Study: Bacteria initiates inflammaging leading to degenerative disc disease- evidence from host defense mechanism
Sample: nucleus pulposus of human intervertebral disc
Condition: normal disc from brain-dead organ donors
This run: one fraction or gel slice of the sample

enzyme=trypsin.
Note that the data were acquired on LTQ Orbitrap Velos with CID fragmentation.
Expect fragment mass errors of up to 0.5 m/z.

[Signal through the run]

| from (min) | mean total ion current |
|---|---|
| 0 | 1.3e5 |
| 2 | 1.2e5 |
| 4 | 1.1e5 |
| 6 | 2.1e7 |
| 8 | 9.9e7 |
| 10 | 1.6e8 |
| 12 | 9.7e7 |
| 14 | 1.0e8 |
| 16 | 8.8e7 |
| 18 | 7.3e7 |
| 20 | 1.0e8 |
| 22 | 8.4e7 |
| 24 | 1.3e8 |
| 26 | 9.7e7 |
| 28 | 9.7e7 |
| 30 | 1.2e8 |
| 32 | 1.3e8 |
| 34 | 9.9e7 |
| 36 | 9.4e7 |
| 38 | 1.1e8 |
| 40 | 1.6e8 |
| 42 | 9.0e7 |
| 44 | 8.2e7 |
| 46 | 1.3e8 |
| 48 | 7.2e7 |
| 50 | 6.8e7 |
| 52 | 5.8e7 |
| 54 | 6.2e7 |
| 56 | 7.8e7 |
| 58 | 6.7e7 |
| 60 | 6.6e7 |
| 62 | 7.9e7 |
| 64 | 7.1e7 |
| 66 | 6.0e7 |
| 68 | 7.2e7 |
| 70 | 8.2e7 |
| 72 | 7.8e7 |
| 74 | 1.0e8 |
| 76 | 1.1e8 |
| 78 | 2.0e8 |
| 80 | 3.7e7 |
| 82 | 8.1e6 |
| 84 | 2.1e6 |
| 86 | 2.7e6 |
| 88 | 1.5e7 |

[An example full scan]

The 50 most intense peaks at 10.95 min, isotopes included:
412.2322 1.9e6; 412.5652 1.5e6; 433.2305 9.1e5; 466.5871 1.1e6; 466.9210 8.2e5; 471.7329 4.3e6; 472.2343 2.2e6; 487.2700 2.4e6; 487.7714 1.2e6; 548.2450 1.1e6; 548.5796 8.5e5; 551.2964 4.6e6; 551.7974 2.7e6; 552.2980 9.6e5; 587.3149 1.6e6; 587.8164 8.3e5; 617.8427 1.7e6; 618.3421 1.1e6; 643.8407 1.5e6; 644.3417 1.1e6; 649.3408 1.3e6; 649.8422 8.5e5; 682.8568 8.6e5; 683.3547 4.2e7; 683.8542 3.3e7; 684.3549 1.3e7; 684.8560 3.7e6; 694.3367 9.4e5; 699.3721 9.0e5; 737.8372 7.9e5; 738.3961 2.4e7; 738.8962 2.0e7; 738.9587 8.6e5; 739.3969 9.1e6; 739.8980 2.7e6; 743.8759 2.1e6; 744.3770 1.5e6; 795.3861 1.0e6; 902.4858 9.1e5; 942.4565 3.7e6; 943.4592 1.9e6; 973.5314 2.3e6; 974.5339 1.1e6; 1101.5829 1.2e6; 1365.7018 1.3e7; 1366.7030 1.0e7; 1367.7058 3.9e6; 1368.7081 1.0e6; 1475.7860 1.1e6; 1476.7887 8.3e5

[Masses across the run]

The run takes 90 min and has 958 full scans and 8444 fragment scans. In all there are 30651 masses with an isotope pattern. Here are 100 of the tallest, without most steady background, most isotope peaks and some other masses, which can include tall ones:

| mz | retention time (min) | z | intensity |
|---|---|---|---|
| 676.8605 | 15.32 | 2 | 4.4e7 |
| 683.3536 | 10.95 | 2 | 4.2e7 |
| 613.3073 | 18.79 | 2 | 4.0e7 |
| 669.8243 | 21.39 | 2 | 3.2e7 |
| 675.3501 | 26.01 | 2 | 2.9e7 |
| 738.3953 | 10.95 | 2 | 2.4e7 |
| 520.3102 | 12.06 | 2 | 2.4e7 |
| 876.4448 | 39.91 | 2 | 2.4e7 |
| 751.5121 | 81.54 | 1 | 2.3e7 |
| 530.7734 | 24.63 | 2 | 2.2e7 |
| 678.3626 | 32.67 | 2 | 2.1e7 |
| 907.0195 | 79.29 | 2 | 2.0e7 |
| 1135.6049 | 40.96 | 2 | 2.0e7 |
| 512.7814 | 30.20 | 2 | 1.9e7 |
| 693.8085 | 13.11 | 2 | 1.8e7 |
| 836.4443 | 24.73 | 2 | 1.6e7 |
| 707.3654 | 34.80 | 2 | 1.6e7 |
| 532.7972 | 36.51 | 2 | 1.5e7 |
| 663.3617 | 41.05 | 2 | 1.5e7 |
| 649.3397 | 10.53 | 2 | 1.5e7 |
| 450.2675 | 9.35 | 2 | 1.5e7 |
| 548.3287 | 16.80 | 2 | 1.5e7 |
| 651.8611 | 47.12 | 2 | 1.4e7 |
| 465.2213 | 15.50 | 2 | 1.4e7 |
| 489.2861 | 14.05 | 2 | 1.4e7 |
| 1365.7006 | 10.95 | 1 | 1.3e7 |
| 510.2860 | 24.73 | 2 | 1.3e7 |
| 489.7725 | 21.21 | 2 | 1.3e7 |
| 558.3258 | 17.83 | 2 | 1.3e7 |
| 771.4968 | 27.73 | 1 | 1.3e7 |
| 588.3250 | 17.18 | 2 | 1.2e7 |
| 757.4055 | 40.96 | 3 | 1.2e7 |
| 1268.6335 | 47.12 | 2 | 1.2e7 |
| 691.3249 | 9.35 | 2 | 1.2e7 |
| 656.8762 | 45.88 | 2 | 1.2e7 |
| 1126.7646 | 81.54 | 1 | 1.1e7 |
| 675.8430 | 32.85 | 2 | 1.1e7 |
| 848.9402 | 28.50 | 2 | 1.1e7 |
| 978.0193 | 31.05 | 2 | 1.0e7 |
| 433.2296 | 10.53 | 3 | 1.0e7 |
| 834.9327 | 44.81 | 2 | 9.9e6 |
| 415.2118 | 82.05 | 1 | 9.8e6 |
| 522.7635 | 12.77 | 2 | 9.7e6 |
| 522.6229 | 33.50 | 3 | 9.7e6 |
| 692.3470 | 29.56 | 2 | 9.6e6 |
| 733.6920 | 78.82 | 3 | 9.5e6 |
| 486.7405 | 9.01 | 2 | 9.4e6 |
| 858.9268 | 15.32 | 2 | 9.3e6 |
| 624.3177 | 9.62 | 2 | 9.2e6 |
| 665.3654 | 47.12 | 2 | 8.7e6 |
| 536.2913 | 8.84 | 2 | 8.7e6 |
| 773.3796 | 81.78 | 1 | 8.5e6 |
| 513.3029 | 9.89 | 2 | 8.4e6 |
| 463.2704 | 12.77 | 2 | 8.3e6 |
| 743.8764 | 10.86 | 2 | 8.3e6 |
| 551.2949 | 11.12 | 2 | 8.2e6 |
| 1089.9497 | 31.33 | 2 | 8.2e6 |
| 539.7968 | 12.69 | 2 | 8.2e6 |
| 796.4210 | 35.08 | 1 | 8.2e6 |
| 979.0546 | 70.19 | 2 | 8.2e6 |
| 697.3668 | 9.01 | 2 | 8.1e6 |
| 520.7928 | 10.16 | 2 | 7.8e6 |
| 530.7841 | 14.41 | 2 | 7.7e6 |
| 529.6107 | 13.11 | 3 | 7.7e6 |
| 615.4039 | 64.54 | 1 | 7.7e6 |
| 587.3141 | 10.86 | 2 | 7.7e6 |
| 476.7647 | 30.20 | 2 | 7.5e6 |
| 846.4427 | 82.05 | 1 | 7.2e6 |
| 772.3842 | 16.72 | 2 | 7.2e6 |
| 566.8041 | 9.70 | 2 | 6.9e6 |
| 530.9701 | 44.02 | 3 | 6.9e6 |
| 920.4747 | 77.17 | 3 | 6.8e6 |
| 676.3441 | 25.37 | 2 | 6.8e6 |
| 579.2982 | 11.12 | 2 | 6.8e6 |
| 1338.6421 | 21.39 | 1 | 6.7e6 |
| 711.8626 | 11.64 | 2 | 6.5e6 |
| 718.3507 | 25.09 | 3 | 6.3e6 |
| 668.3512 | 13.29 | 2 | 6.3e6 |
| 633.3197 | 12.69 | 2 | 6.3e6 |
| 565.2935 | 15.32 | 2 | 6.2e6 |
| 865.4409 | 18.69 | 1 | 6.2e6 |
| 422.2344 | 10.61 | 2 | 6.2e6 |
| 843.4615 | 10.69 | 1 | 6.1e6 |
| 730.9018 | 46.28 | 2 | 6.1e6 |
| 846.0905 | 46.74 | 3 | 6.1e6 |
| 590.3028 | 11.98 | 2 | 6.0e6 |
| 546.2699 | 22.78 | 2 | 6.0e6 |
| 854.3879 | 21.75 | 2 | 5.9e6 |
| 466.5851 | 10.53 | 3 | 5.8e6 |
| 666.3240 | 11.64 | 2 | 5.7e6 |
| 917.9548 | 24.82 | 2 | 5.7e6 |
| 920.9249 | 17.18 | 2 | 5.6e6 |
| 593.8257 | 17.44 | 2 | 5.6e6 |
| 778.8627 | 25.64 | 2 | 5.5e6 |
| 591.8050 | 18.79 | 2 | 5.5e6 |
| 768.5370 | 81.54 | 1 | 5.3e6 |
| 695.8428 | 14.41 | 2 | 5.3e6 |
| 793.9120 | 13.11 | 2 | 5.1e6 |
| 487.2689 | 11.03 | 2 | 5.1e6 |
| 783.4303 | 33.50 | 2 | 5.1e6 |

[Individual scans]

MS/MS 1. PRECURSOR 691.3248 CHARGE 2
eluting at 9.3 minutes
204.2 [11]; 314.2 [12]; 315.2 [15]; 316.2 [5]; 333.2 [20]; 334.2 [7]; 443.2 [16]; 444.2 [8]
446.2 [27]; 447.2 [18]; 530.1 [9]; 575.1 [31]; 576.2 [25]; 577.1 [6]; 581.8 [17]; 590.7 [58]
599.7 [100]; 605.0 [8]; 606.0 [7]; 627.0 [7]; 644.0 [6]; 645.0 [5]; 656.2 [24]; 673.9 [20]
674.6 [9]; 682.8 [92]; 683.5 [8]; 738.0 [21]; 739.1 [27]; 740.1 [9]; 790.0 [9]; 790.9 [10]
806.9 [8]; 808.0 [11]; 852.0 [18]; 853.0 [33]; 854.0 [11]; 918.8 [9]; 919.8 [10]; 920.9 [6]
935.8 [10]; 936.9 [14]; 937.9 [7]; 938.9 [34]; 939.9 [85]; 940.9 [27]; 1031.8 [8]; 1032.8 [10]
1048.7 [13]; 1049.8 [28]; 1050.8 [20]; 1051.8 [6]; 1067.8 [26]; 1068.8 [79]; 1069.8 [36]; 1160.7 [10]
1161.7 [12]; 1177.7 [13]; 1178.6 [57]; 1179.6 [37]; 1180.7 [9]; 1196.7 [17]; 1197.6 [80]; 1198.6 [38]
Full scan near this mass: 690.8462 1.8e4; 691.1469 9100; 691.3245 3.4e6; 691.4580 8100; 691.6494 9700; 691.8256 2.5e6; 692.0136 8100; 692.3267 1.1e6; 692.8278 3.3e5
Annotation:
ion	m/z
y10 2+	599.7
parent-H2O 2+	682.8
y10	1197.6
y9	1068.8
b10	1178.6
y10 isotope	1198.6
b10 isotope	1179.6
y9 isotope	1069.8
y5	575.1
y4	446.2
y11 2+	656.2
y3	333.2
b4	443.2
y3-H2O	315.2
b3	314.2
b10-NH3	1161.7
y2	204.2
b10-H2O	1160.7
b5	530.1
Sequence: ALEESNYELEGK - 0.99
From: Keratin, type I cytoskeletal 10 (KRT10, P13645) (or a close relative), a common contaminant

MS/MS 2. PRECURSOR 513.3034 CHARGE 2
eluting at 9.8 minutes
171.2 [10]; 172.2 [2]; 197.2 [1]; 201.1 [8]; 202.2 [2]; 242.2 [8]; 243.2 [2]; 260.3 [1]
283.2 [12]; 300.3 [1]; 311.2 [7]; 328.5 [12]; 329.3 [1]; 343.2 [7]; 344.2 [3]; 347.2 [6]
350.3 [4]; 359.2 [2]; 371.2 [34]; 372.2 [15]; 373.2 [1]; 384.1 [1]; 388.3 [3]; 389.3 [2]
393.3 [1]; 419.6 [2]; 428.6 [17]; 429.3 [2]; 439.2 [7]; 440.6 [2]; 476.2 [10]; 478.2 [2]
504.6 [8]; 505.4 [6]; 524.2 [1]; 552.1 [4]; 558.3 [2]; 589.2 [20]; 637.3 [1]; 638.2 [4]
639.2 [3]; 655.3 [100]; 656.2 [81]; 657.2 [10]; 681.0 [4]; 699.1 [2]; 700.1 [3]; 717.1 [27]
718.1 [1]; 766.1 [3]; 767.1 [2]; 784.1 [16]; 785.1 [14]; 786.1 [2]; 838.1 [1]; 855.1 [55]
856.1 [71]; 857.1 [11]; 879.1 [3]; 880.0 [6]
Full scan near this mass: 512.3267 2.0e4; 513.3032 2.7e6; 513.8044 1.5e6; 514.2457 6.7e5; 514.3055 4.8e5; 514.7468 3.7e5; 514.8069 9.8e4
Annotation:
ion	m/z
y6	655.3
y8	855.1
b4	371.2
y8 2+	428.6
y7	784.1
y6 2+	328.5
b2	171.2
a4	343.2
b7	638.2
y3	388.3
Sequence: AVAEPGIQLK - 0.99
From: Cartilage oligomeric matrix protein (COMP, P49747) (or a close relative)

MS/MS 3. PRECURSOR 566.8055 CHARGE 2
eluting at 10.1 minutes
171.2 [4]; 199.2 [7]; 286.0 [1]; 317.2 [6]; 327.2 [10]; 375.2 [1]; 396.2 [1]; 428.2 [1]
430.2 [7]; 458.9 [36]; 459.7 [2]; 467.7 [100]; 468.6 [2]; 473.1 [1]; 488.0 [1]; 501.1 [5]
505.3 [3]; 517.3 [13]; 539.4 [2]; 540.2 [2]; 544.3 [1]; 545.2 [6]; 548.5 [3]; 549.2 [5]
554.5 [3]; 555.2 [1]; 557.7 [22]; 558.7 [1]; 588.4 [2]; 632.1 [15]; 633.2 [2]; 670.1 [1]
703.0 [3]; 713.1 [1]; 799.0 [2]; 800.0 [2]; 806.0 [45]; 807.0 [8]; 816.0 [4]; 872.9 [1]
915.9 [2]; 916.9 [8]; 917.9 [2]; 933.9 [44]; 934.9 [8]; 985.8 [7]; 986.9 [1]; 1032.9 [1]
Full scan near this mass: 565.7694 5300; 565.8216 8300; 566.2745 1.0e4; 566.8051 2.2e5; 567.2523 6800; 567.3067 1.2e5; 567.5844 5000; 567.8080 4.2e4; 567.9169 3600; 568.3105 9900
Annotation:
ion	m/z
y8 2+	467.7
y7	806.0
y8-H2O 2+	458.9
parent-H2O 2+	557.7
y6	632.1
y9 2+	517.3
b3	327.2
y7 isotope	807.0
b2	199.2
y4	430.2
y3	317.2
y5	545.2
b4	501.1
a2	171.2
b6	703.0
y6 isotope	633.2
b5	588.4
Sequence: VVQC[Propionamide]SDLGLK - 0.99
From: Biglycan (BGN, P21810)

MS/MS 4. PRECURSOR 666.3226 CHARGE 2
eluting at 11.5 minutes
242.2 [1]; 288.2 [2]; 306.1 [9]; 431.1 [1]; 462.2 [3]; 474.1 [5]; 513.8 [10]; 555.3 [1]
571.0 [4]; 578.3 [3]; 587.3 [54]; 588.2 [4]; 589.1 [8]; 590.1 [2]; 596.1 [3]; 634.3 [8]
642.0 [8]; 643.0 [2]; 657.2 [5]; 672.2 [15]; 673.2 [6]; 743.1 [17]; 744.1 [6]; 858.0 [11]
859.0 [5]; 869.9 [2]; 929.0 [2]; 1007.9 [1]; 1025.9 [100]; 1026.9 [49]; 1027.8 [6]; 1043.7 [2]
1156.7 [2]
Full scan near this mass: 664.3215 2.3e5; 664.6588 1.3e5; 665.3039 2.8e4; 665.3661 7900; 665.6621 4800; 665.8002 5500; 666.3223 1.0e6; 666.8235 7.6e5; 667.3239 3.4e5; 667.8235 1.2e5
Annotation:
ion	m/z
y10 2+	587.3
y6	743.1
y5	672.2
y9 2+	513.8
b3	306.1
b6	589.1
b7-H2O	642.0
y6 isotope	744.1
y5 isotope	673.2
parent-H2O 2+	657.2
b5	474.1
b6-H2O	571.0
y3	462.2
y10-H2O 2+	578.3
b7-H2O isotope	643.0
b6 isotope	590.1
Sequence: SAM[Oxidation]PADAPLC[Propionamide]LR - 0.99
From: Fibromodulin (FMOD, Q06828)

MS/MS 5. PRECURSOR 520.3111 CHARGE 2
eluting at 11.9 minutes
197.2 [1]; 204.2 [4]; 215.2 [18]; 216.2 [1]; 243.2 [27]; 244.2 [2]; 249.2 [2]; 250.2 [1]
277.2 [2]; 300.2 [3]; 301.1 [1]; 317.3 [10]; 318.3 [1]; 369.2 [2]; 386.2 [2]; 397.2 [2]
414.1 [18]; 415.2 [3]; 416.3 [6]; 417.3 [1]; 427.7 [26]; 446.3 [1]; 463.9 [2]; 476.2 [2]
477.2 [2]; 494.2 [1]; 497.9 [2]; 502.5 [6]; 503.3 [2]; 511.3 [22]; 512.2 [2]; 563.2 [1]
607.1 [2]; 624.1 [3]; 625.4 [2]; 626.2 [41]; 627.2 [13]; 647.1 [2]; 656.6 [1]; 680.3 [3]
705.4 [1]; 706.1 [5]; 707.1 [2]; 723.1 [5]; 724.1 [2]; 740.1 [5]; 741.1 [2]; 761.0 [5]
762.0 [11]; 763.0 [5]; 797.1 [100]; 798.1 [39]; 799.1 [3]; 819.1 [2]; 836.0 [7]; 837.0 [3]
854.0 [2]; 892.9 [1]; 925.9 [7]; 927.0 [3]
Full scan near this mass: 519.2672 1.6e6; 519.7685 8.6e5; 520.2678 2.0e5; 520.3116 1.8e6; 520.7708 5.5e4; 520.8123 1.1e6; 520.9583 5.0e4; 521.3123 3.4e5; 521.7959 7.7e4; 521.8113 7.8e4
Annotation:
ion	m/z
y8	797.1
y6	626.2
y8 isotope	798.1
b2	243.2
b4	414.1
a2	215.2
y6 isotope	627.2
y3	317.3
y4	416.3
y2	204.2
b4 isotope	415.2
a4	386.2
b6-NH3	607.1
y4 isotope	417.3
Sequence: LEGNPIVLGK - 0.99
From: Mimecan (OGN, P20774)

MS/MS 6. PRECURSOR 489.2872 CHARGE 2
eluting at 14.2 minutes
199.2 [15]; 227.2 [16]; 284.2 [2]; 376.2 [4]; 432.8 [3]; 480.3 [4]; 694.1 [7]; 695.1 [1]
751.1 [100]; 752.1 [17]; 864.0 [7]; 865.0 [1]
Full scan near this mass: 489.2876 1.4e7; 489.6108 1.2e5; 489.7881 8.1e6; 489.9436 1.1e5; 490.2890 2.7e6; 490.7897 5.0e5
Annotation:
ion	m/z
y7	751.1
y7 isotope	752.1
b2	227.2
a2	199.2
y6	694.1
y7 2+	376.2
parent-H2O 2+	480.3
y8 2+	432.8
b3	284.2
y6 isotope	695.1
Sequence: ILGPLSYSK - 0.90
From: Lumican (LUM, P51884)

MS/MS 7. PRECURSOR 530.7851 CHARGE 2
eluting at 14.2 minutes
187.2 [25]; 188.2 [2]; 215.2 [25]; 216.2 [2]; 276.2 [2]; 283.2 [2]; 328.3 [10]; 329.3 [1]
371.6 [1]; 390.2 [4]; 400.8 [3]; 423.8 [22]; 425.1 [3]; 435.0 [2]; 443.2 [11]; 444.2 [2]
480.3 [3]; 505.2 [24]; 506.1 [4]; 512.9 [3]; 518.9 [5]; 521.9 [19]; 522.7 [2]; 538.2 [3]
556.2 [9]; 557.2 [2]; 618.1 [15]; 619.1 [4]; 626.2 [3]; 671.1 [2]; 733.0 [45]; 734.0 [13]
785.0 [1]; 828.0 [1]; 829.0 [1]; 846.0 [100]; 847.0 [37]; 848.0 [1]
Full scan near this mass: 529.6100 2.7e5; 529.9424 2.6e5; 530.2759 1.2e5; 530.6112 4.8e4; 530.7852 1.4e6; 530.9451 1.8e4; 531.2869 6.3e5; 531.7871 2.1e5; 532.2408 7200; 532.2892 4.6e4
Annotation:
ion	m/z
y7	846.0
y6	733.0
y7 isotope	847.0
b2	215.2
a2	187.2
y4	505.2
y7 2+	423.8
parent-H2O 2+	521.9
y5	618.1
y6 isotope	734.0
b4	443.2
b3	328.3
b5	556.2
y4 isotope	506.1
y5 isotope	619.1
y3	390.2
b4-H2O	425.1
y8 2+	480.3
b5-H2O	538.2
b6	671.1
b5 isotope	557.2
b4 isotope	444.2
Sequence: TLLDIDNTR - 0.99
From: Keratin, type I cytoskeletal 9 (KRT9, P35527) (or a close relative), a common contaminant

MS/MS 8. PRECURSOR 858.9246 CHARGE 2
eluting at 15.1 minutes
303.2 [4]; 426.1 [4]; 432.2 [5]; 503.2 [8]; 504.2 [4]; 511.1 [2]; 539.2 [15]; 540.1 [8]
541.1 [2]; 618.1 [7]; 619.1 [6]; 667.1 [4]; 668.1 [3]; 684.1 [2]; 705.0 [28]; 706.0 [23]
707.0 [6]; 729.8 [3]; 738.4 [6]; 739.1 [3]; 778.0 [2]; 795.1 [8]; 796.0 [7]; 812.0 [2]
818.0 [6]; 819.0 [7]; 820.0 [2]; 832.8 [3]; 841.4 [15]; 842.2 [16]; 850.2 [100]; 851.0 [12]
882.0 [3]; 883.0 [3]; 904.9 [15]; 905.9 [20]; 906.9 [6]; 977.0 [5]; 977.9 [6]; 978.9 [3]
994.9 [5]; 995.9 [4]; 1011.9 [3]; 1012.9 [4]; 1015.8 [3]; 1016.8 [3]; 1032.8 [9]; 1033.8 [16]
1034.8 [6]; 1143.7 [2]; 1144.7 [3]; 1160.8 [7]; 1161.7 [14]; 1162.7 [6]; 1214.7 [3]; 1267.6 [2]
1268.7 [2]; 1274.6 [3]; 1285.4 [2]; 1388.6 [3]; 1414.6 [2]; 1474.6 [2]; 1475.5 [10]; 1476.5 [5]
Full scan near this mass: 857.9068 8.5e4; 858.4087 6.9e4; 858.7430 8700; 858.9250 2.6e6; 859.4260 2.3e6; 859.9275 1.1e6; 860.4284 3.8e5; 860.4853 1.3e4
Annotation:
ion	m/z
parent-H2O 2+	850.2
y6	705.0
b5-NH3	539.2
y10	1161.7
y13	1475.5
y4	503.2
y5	618.1
y13 2+	738.4
y10 isotope	1162.7
y13 isotope	1476.5
y3	432.2
y2	303.2
b4-NH3	426.1
b11	1214.7
y12	1388.6
y11	1274.6
b12-NH3	1268.7
b13	1414.6
b12	1285.4
b12-H2O	1267.6
Sequence: QISNLQQSISDAEQR - 0.99
From: Keratin, type II cytoskeletal 1 (KRT1, P04264) (or a close relative), a common contaminant

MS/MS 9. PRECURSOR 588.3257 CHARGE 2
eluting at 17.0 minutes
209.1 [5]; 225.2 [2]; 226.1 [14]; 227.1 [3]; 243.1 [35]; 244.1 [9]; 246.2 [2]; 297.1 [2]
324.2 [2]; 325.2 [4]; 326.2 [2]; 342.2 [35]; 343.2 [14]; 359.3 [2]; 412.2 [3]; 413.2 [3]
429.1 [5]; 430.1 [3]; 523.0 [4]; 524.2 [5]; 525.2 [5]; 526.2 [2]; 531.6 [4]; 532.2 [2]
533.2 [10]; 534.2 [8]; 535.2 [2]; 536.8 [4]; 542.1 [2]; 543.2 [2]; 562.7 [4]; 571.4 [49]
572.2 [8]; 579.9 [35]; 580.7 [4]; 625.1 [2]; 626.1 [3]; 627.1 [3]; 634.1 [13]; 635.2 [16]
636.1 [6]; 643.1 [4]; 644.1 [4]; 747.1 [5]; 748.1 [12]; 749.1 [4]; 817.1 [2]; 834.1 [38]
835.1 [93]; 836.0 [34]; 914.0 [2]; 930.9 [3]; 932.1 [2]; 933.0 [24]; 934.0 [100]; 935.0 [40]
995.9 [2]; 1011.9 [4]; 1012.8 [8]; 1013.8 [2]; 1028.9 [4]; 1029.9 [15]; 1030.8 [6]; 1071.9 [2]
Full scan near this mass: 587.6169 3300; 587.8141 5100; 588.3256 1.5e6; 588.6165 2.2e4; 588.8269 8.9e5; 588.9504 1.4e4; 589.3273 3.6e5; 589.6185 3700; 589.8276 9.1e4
Annotation:
ion	m/z
b3	342.2
b2	243.1
b2-NH3	226.1
y5	634.1
y4	533.2
b5-NH3	525.2
b4	429.1
b5-H2O	524.2
b3-NH3	325.2
b4-NH3	412.2
b6-NH3	626.1
b5-NH3 isotope	526.2
b5	542.1
y2	246.2
y3	359.3
Sequence: NQVSLTC[Propionamide]LVK - 0.99
From: Immunoglobulin gamma-1 heavy chain (P0DOX5) (or a close relative)

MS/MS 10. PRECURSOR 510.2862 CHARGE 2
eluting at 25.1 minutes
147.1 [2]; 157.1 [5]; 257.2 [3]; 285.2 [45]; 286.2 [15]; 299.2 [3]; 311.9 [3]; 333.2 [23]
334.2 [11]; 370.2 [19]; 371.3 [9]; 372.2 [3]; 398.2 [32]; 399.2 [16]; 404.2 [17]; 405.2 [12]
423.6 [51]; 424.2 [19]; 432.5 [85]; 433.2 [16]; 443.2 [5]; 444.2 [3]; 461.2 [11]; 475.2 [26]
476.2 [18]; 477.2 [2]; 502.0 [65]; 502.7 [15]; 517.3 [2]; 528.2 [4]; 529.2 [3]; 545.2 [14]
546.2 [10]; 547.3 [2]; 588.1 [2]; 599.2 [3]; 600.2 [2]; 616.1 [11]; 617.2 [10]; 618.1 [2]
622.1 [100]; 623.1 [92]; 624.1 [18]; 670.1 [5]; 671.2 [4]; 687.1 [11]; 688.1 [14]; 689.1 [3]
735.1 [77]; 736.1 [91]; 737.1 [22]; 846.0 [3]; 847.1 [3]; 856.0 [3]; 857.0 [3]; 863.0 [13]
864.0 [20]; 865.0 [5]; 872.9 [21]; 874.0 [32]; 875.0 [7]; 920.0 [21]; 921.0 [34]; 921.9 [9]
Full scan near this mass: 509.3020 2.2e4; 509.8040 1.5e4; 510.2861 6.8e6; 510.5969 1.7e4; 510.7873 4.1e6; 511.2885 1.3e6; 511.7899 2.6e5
Annotation:
ion	m/z
y5	622.1
y7 2+	432.5
y6	735.1
b3	285.2
b4	398.2
y4	475.2
y2	333.2
a4	370.2
y3	404.2
b5	545.2
b6	616.1
b2	157.1
b5-NH3	528.2
a3	257.2
y5 2+	311.9
b6-NH3	599.2
y1	147.1
a5	517.3
Sequence: VGQIFAAWK - 0.99
From: Hyaluronan and proteoglycan link protein 1 (HAPLN1, P10915) (or a close relative)

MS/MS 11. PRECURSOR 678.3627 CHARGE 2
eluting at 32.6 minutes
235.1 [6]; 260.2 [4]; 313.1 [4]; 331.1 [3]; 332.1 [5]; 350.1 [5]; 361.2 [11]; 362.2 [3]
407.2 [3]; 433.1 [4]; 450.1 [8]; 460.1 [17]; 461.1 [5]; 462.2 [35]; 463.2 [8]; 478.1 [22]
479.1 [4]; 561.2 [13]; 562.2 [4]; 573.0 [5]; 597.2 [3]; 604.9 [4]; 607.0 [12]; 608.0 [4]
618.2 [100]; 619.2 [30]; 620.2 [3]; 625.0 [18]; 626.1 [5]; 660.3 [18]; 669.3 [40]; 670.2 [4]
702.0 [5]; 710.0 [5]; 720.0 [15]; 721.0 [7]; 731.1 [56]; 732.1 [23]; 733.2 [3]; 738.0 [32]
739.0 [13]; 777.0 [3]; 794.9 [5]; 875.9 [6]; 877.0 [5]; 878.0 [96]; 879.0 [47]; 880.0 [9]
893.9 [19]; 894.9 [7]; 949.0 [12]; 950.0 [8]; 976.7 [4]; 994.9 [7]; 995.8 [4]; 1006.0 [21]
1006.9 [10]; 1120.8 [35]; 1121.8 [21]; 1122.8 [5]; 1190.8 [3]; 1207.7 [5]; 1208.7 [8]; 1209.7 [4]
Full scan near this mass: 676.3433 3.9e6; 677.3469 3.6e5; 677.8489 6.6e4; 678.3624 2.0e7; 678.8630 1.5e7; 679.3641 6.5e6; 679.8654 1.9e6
Annotation:
ion	m/z
y6	618.2
y8	878.0
y7	731.1
y8 isotope	879.0
parent-H2O 2+	669.3
y4	462.2
b7	738.0
y6 isotope	619.2
y7 isotope	732.1
b5	478.1
b6	625.0
b5-H2O	460.1
y5	561.2
b7 isotope	739.0
b6-H2O	607.0
y3	361.2
y12	1208.7
y4 isotope	463.2
a5	450.1
b2	235.1
b6 isotope	626.1
b3	350.1
b3-H2O	332.1
b5-H2O isotope	461.1
y12 2+	604.9
b5 isotope	479.1
y5 isotope	562.2
b6-H2O isotope	608.0
y2	260.2
b4	407.2
y3 isotope	362.2
a6	597.2
Sequence: FSDGAFLGVTTLK - 0.99
From: Chondroadherin (CHAD, O15335)

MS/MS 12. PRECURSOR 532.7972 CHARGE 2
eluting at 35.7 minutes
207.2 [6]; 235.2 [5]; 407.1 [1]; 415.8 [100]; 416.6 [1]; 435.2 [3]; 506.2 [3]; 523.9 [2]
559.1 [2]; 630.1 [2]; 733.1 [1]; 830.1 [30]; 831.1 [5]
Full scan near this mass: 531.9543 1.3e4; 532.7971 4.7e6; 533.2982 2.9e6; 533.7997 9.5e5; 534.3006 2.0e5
Annotation:
ion	m/z
y7 2+	415.8
y7	830.1
a2	207.2
y7 isotope	831.1
b2	235.2
y4	506.2
y3	435.2
b6	630.1
b5	559.1
Sequence: SFPNLAFIR - 0.99
From: Prolargin (PRELP, P51888)

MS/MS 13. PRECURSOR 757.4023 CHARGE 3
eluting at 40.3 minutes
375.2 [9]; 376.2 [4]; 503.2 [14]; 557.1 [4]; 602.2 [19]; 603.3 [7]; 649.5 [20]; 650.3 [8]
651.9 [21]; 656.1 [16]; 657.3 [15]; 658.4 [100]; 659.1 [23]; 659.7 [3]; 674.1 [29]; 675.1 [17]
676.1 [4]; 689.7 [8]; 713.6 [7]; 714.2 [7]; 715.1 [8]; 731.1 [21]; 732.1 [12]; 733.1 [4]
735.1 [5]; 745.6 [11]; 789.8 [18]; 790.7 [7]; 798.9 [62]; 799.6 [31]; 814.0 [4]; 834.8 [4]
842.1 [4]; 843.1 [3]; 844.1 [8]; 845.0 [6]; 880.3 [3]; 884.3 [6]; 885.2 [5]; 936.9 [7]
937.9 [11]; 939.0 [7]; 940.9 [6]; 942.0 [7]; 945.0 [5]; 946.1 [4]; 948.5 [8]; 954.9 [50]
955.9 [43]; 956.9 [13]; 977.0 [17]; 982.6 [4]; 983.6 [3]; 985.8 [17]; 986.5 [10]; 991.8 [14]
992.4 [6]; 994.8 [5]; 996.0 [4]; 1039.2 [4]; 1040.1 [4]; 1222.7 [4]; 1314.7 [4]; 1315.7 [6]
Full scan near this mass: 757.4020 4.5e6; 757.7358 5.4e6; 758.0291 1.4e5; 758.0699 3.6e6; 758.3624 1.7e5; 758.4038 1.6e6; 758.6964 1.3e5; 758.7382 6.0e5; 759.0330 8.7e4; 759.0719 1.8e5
Annotation:
ion	m/z
y12 2+	658.4
y15 2+	798.9
b6	674.1
y6	731.1
y12-H2O 2+	649.5
y5	602.2
y15-H2O 2+	789.8
y18 2+	985.8
y18-H2O 2+	977.0
b6-H2O	656.1
b19 2+	991.8
y4	503.2
y6 isotope	732.1
y17 2+	937.9
y3	375.2
b18 2+	948.5
y5 isotope	603.3
y12	1315.7
b16 2+	834.8
y16 2+	880.3
Sequence: VSLPNYPAIPSDATLEVQSLR - 0.99
From: Aggrecan core protein (ACAN, P16112)

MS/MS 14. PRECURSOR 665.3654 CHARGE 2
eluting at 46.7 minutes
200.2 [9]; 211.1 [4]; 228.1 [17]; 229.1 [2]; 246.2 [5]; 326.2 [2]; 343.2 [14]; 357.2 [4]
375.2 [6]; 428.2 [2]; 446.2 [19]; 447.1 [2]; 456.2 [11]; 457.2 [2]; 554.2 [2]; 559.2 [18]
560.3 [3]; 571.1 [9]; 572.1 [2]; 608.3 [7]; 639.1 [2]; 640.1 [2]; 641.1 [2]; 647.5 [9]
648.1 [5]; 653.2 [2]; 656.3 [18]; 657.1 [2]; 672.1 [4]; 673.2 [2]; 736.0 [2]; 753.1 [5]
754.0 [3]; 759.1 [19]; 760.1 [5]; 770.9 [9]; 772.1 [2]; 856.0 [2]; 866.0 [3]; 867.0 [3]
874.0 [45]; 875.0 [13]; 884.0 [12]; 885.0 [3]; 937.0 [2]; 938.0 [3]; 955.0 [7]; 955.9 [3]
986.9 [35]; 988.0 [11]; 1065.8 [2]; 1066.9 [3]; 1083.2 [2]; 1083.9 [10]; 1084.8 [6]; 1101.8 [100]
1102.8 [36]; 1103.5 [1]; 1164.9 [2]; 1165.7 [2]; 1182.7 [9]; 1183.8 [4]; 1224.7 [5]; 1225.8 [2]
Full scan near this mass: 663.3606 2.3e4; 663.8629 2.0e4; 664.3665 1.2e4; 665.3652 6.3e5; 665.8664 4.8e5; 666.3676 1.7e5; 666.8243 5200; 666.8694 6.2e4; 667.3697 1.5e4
Annotation:
ion	m/z
y8	874.0
y4	446.2
y7	759.1
parent-H2O 2+	656.3
y5	559.2
b2	228.1
b3	343.2
y8 isotope	875.0
b4	456.2
b5	571.1
a2	200.2
y11 2+	608.3
y3	375.2
y2	246.2
y7 isotope	760.1
b2-NH3	211.1
y3-H2O	357.2
y5 isotope	560.3
b4 isotope	457.2
b5 isotope	572.1
y4 isotope	447.1
Sequence: NLDLDSIIAEVK - 0.99
From: Keratin, type II cytoskeletal 2 epidermal (KRT2, P35908) (or a close relative), a common contaminant

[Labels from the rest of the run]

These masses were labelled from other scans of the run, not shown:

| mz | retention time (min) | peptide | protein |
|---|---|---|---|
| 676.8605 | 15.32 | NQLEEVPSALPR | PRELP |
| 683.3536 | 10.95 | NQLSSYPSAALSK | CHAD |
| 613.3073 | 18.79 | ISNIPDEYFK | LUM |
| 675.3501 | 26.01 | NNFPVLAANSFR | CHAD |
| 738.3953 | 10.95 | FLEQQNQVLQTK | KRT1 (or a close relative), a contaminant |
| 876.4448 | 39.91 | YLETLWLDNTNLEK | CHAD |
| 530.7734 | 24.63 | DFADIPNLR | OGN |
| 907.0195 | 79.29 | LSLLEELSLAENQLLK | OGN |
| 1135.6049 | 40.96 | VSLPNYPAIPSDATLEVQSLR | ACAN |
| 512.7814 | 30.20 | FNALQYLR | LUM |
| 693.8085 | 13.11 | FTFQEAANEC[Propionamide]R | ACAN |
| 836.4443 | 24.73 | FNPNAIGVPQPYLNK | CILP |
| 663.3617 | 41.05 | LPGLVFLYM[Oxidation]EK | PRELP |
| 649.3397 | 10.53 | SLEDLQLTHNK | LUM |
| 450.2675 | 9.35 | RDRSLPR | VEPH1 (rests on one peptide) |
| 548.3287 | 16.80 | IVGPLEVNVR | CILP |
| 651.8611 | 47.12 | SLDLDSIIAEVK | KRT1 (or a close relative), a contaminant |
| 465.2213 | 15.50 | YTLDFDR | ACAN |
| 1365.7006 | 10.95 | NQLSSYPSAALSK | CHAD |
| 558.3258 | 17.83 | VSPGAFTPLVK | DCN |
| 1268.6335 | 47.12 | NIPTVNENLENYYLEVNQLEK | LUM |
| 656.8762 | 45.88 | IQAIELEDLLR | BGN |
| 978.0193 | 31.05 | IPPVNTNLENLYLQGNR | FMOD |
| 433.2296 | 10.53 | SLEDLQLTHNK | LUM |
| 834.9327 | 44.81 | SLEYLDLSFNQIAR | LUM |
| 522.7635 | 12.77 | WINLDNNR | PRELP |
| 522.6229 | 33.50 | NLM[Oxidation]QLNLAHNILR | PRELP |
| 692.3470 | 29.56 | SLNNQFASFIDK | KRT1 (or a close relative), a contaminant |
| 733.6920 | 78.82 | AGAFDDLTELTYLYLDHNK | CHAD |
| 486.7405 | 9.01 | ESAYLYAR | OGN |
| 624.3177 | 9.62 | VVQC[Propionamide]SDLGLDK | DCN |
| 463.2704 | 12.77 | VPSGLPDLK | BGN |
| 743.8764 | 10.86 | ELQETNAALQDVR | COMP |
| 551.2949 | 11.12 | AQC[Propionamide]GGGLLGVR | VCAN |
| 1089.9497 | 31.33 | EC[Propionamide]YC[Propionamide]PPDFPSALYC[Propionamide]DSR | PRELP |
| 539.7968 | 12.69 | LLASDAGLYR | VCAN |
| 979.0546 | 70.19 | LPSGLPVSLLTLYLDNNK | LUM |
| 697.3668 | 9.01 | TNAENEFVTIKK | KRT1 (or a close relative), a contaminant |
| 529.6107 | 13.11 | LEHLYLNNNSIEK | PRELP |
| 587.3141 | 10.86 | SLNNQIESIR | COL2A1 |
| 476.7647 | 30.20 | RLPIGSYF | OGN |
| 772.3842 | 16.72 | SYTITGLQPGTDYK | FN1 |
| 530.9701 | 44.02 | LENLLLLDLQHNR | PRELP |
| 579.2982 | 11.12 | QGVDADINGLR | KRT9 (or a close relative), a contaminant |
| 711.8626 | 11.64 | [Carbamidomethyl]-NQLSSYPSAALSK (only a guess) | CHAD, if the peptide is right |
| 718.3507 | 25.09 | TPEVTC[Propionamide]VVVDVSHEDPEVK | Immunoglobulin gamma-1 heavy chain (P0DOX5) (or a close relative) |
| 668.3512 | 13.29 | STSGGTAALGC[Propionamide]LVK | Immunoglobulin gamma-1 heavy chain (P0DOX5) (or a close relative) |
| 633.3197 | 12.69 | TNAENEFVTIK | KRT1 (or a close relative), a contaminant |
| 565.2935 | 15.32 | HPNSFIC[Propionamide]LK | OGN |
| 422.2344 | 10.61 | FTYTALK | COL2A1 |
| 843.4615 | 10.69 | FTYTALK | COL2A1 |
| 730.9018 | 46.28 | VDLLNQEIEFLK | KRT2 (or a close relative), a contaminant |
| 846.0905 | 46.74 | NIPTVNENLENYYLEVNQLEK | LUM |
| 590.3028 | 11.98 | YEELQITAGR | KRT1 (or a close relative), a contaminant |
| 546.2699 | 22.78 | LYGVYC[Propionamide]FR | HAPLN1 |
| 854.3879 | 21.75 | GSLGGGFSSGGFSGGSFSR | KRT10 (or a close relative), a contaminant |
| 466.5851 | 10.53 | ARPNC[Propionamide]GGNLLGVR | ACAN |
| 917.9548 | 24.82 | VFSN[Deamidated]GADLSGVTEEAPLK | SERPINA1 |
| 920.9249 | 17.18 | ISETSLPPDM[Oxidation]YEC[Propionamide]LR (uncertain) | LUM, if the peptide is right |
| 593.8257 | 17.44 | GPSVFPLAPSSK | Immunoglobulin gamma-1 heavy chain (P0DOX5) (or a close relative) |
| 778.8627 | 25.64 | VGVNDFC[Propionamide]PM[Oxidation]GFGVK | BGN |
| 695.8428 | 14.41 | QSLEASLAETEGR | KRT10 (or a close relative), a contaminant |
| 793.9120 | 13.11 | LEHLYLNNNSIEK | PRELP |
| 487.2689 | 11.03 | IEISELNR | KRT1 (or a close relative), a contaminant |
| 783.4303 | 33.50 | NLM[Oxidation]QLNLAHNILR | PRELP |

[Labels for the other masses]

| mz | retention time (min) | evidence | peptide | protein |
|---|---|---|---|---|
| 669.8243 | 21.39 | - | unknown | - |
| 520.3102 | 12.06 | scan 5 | LEGNPIVLGK | OGN |
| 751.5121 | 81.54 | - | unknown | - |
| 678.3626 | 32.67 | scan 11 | FSDGAFLGVTTLK | CHAD |
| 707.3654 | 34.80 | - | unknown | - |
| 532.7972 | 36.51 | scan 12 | SFPNLAFIR | PRELP |
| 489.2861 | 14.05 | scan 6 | ILGPLSYSK | LUM |
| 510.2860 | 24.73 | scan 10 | VGQIFAAWK | HAPLN1 (or a close relative) |
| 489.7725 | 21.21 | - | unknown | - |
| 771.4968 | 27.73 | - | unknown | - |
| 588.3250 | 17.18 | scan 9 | NQVSLTC[Propionamide]LVK | Immunoglobulin gamma-1 heavy chain (P0DOX5) (or a close relative) |
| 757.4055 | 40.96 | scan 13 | VSLPNYPAIPSDATLEVQSLR | ACAN |
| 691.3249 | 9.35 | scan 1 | ALEESNYELEGK | KRT10 (or a close relative), a contaminant |
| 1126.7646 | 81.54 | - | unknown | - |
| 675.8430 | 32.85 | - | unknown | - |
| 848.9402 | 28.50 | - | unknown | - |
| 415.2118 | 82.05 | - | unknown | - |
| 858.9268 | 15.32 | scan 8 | QISNLQQSISDAEQR | KRT1 (or a close relative), a contaminant |
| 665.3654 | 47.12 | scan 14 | NLDLDSIIAEVK | KRT2 (or a close relative), a contaminant |
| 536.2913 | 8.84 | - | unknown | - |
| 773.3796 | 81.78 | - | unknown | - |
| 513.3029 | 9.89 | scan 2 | AVAEPGIQLK | COMP (or a close relative) |
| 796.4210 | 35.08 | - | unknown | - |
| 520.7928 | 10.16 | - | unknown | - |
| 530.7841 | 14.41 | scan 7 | TLLDIDNTR | KRT9 (or a close relative), a contaminant |
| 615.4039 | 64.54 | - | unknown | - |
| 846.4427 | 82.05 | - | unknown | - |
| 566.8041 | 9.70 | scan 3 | VVQC[Propionamide]SDLGLK | BGN |
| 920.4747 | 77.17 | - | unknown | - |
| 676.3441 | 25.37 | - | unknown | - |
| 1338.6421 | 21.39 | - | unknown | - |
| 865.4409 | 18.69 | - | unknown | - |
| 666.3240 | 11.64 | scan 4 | SAM[Oxidation]PADAPLC[Propionamide]LR | FMOD |
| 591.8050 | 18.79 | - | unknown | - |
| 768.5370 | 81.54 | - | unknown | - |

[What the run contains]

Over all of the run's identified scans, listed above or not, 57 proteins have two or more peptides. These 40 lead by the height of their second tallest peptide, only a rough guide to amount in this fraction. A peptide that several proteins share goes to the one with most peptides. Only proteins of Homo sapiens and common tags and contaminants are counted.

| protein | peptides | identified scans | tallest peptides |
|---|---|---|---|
| Chondroadherin (CHAD, O15335) | 12 | 536 | 4.2e7 3.2e7 2.9e7 |
| Mimecan (OGN, P20774) | 12 | 147 | 2.4e7 2.2e7 2.0e7 |
| Lumican (LUM, P51884) | 12 | 438 | 4.0e7 1.9e7 1.5e7 |
| Aggrecan core protein (ACAN, P16112) | 18 | 266 | 2.0e7 1.8e7 1.4e7 |
| Prolargin (PRELP, P51888) | 15 | 458 | 4.4e7 1.5e7 1.5e7 |
| Cartilage intermediate layer protein 1 (CILP, O75339) | 17 | 98 | 1.6e7 1.5e7 4.3e6 |
| Keratin, type II cytoskeletal 1 (KRT1, P04264), a common contaminant | 20 | 153 | 2.4e7 1.4e7 9.6e6 |
| Decorin (DCN, P07585) | 11 | 138 | 1.3e7 1.1e7 9.2e6 |
| Hyaluronan and proteoglycan link protein 1 (HAPLN1, P10915) | 14 | 176 | 1.3e7 1.0e7 6.0e6 |
| Fibromodulin (FMOD, Q06828) | 5 | 51 | 1.3e7 1.0e7 5.7e6 |
| Keratin, type I cytoskeletal 10 (KRT10, P13645), a common contaminant | 19 | 147 | 1.2e7 8.9e6 5.9e6 |
| Biglycan (BGN, P21810) | 13 | 227 | 1.2e7 8.3e6 6.9e6 |
| Cartilage oligomeric matrix protein (COMP, P49747) | 11 | 82 | 8.4e6 8.3e6 2.7e6 |
| Versican core protein (VCAN, P13611) | 9 | 145 | 8.2e6 8.2e6 4.6e6 |
| Collagen alpha-1(II) chain (COL2A1, P02458) | 13 | 144 | 7.7e6 7.3e6 6.2e6 |
| Keratin, type I cytoskeletal 9 (KRT9, P35527), a common contaminant | 18 | 122 | 7.7e6 6.8e6 3.2e6 |
| Immunoglobulin gamma-1 heavy chain (P0DOX5) (or a close relative) | 10 | 180 | 1.2e7 6.3e6 6.3e6 |
| Keratin, type II cytoskeletal 2 epidermal (KRT2, P35908), a common contaminant | 19 | 91 | 8.7e6 6.1e6 4.8e6 |
| Fibronectin (FN1, P02751) | 28 | 158 | 7.2e6 4.6e6 4.4e6 |
| Immunoglobulin kappa light chain (P0DOX7) | 6 | 115 | 5.2e6 3.9e6 2.3e6 |
| Alpha-1-antitrypsin (SERPINA1, P01009) | 7 | 55 | 5.7e6 3.7e6 2.0e6 |
| Collagen alpha-3(VI) chain (COL6A3, P12111) | 24 | 72 | 3.2e6 3.1e6 2.5e6 |
| Cartilage intermediate layer protein 2 (CILP2, Q8IUL8) | 13 | 86 | 4.3e6 2.9e6 2.3e6 |
| Clusterin (CLU, P10909) | 9 | 58 | 3.3e6 2.9e6 2.4e6 |
| Trypsin (P00761, Sus scrofa), a common contaminant | 3 | 8 | 4.5e6 2.9e6 5.6e5 |
| Collagen alpha-1(VI) chain (COL6A1, P12109) | 10 | 64 | 3.2e6 2.8e6 2.5e6 |
| Collagen alpha-2(XI) chain (COL11A2, P13942) | 7 | 46 | 2.1e6 2.0e6 1.7e6 |
| Glyceraldehyde-3-phosphate dehydrogenase (GAPDH, P04406) | 5 | 10 | 2.2e6 2.0e6 8.4e5 |
| Plasma serine protease inhibitor (SERPINA5, P05154) | 6 | 20 | 2.3e6 1.8e6 1.4e6 |
| Fibroblast growth factor-binding protein 2 (FGFBP2, Q9BYJ0) | 8 | 28 | 1.8e6 1.4e6 7.8e5 |
| Annexin A5 (ANXA5, P08758) | 7 | 19 | 1.6e6 1.4e6 5.0e5 |
| Collagen alpha-2(VI) chain (COL6A2, P12110) | 7 | 14 | 1.9e6 1.4e6 1.4e6 |
| Immunoglobulin heavy constant gamma 2 (IGHG2, P01859) (or a close relative) | 3 | 8 | 1.6e6 1.4e6 4.1e5 |
| Lysozyme C (LYZ, P61626) | 2 | 7 | 4.3e6 1.3e6 |
| Keratin, type I cytoskeletal 14 (KRT14, P02533), a common contaminant | 4 | 6 | 1.5e6 1.3e6 1.2e6 |
| Target of Nesh-SH3 (ABI3BP, Q7Z7G0) | 6 | 23 | 3.4e6 1.2e6 1.1e6 |
| Extracellular superoxide dismutase [Cu-Zn] (SOD3, P08294) | 4 | 8 | 1.5e6 1.2e6 9.4e5 |
| Apolipoprotein D (APOD, P05090) | 3 | 8 | 1.4e6 1.2e6 9.2e5 |
| Keratin, type II cytoskeletal 5 (KRT5, P13647), a common contaminant | 4 | 15 | 1.3e6 1.1e6 4.4e5 |
| Lactadherin (MFGE8, Q08431) | 6 | 11 | 2.8e6 9.4e5 4.4e5 |

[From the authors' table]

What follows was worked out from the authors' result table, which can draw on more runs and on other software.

# Proteins of normal human intervertebral disc nucleus pulposus

Nucleus pulposus, the gel-like core of the intervertebral disc, was collected from brain-dead organ donors with no disc disease and served as the normal reference for a study on whether bacteria trigger chronic inflammation and disc degeneration. Tissue was pulverized in liquid nitrogen, extracted first with RIPA and then SDS buffer, separated by gel electrophoresis into slices and analysed by tandem mass spectrometry. Relative protein abundance was estimated from spectral counts normalized to protein length.

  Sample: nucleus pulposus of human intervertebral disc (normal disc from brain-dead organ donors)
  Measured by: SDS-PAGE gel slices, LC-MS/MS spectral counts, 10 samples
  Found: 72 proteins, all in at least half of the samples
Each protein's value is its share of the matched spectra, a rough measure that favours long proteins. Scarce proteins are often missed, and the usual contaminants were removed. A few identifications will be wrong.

| symbol | protein | abundance (%) | detected in |
| --- | --- | --- | --- |
| FN1 | Fibronectin | 28 | 10/10 |
| LUM | Lumican | 11 | 10/10 |
| CHAD | Chondroadherin | 7.3 | 10/10 |
| PRELP | Prolargin | 6.1 | 10/10 |
| ACAN | Aggrecan core protein | 6 | 10/10 |
| PRG4 | Proteoglycan 4 | 4.8 | 10/10 |
| DCN | Decorin | 4.7 | 10/10 |
| CILP | Cartilage intermediate layer protein 1 | 3.2 | 10/10 |
| OGN | Mimecan | 2.9 | 10/10 |
| BGN | Biglycan | 2.9 | 10/10 |
| COMP | Cartilage oligomeric matrix protein | 2.8 | 10/10 |
| CLU | Clusterin | 2.4 | 10/10 |
| SERPINA1 | Alpha-1-antitrypsin | 1.9 | 10/10 |
| FMOD | Fibromodulin | 1.5 | 10/10 |
| ABI3BP | Target of Nesh-SH3 | 1.4 | 10/10 |
| VCAN | Versican core protein | 1.4 | 10/10 |
| LYZ | Lysozyme C | 1.2 | 10/10 |
| A2M | Alpha-2-macroglobulin | 0.94 | 10/10 |
| ALB | Albumin | 0.92 | 10/10 |
| COL6A3 | Collagen alpha-3(VI) chain | 0.75 | 10/10 |
| SERPING1 | Plasma protease C1 inhibitor | 0.58 | 10/10 |
| HTRA1 | Serine protease HTRA1 | 0.55 | 10/10 |
| IGKC | Immunoglobulin kappa constant | 0.54 | 10/10 |
| IGHG1 | Immunoglobulin heavy constant gamma 1 | 0.49 | 9/10 |
| HAPLN1 | Hyaluronan and proteoglycan link protein 1 | 0.45 | 10/10 |
| SERPINA5 | Plasma serine protease inhibitor | 0.41 | 10/10 |
| COL6A1 | Collagen alpha-1(VI) chain | 0.38 | 9/10 |
| SERPINE2 | Glia-derived nexin | 0.37 | 9/10 |
| CILP2 | Cartilage intermediate layer protein 2 | 0.37 | 10/10 |
| COL2A1 | Collagen alpha-1(II) chain | 0.35 | 10/10 |
| HBB | Hemoglobin subunit beta | 0.35 | 7/10 |
| COL11A2 | Collagen alpha-2(XI) chain | 0.29 | 10/10 |
| TF | Serotransferrin | 0.24 | 9/10 |
| SOD3 | Extracellular superoxide dismutase [Cu-Zn] | 0.24 | 9/10 |
| SERPINA3 | Alpha-1-antichymotrypsin | 0.2 | 9/10 |
| MFGE8 | Lactadherin | 0.19 | 9/10 |
| ANXA5 | Annexin A5 | 0.17 | 10/10 |
| APOA1 | Apolipoprotein A-I | 0.12 | 5/10 |
| COL6A2 | Collagen alpha-2(VI) chain | 0.12 | 5/10 |
| CCDC80 | Coiled-coil domain-containing protein 80 | 0.11 | 9/10 |
| TIMP3 | Metalloproteinase inhibitor 3 | 0.11 | 9/10 |
| HBA1 | Hemoglobin subunit alpha | 0.09 | 6/10 |
| SRPX2 | Sushi repeat-containing protein SRPX2 | 0.087 | 9/10 |
| FGFBP2 | Fibroblast growth factor-binding protein 2 | 0.086 | 8/10 |
| APOD | Apolipoprotein D | 0.072 | 7/10 |
| TGFBI | Transforming growth factor-beta-induced protein ig-h3 | 0.065 | 8/10 |
| MELTF | Melanotransferrin | 0.065 | 8/10 |
| PGK1 | Phosphoglycerate kinase 1 | 0.065 | 7/10 |
| GSN | Gelsolin | 0.059 | 8/10 |
| GAPDH | Glyceraldehyde-3-phosphate dehydrogenase | 0.059 | 9/10 |
| F13A1 | Coagulation factor XIII A chain | 0.057 | 6/10 |
| C3 | Complement C3 | 0.052 | 5/10 |
| ANXA1 | Annexin A1 | 0.051 | 9/10 |
| DPT | Dermatopontin | 0.046 | 8/10 |
| FTL | Ferritin light chain | 0.034 | 6/10 |
| PLA2G2A | Phospholipase A2, membrane associated | 0.033 | 5/10 |
| RBP4 | Retinol-binding protein 4 | 0.032 | 6/10 |
| LDHA | L-lactate dehydrogenase A chain | 0.032 | 8/10 |
| CP | Ceruloplasmin | 0.03 | 7/10 |
| ASPN | Asporin | 0.026 | 6/10 |
| TNFAIP6 | Tumor necrosis factor-inducible gene 6 protein | 0.025 | 6/10 |
| TIMP1 | Metalloproteinase inhibitor 1 | 0.025 | 6/10 |
| AGT | Angiotensinogen | 0.024 | 5/10 |
| CHI3L1 | Chitinase-3-like protein 1 | 0.021 | 5/10 |
| ANG | Angiogenin | 0.021 | 5/10 |
| TPI1 | Triosephosphate isomerase | 0.02 | 6/10 |
| AEBP1 | Adipocyte enhancer-binding protein 1 | 0.017 | 5/10 |
| XYLT1 | Xylosyltransferase 1 | 0.016 | 7/10 |
| PCOLCE | Procollagen C-endopeptidase enhancer 1 | 0.014 | 5/10 |
| THBS1 | Thrombospondin-1 | 0.013 | 5/10 |
| OMD | Osteomodulin | 0.011 | 5/10 |
| DSP | Desmoplakin | 0.01 | 5/10 |

Values are each protein's percentage share of the total normalized spectral abundance, not absolute amounts. The most abundant proteins are extracellular matrix components typical of cartilage-like disc tissue: fibronectin, aggrecan, COMP, chondroadherin, CILP and many small leucine-rich proteoglycans (lumican, decorin, biglycan, fibromodulin, prolargin, mimecan). Collagen II ranks lower than its known dominance in disc matrix would suggest, likely because heavily cross-linked collagen extracts and digests poorly. Plasma proteins such as albumin, alpha-1-antitrypsin, alpha-2-macroglobulin, immunoglobulins and hemoglobin also appear, even though the nucleus pulposus is avascular.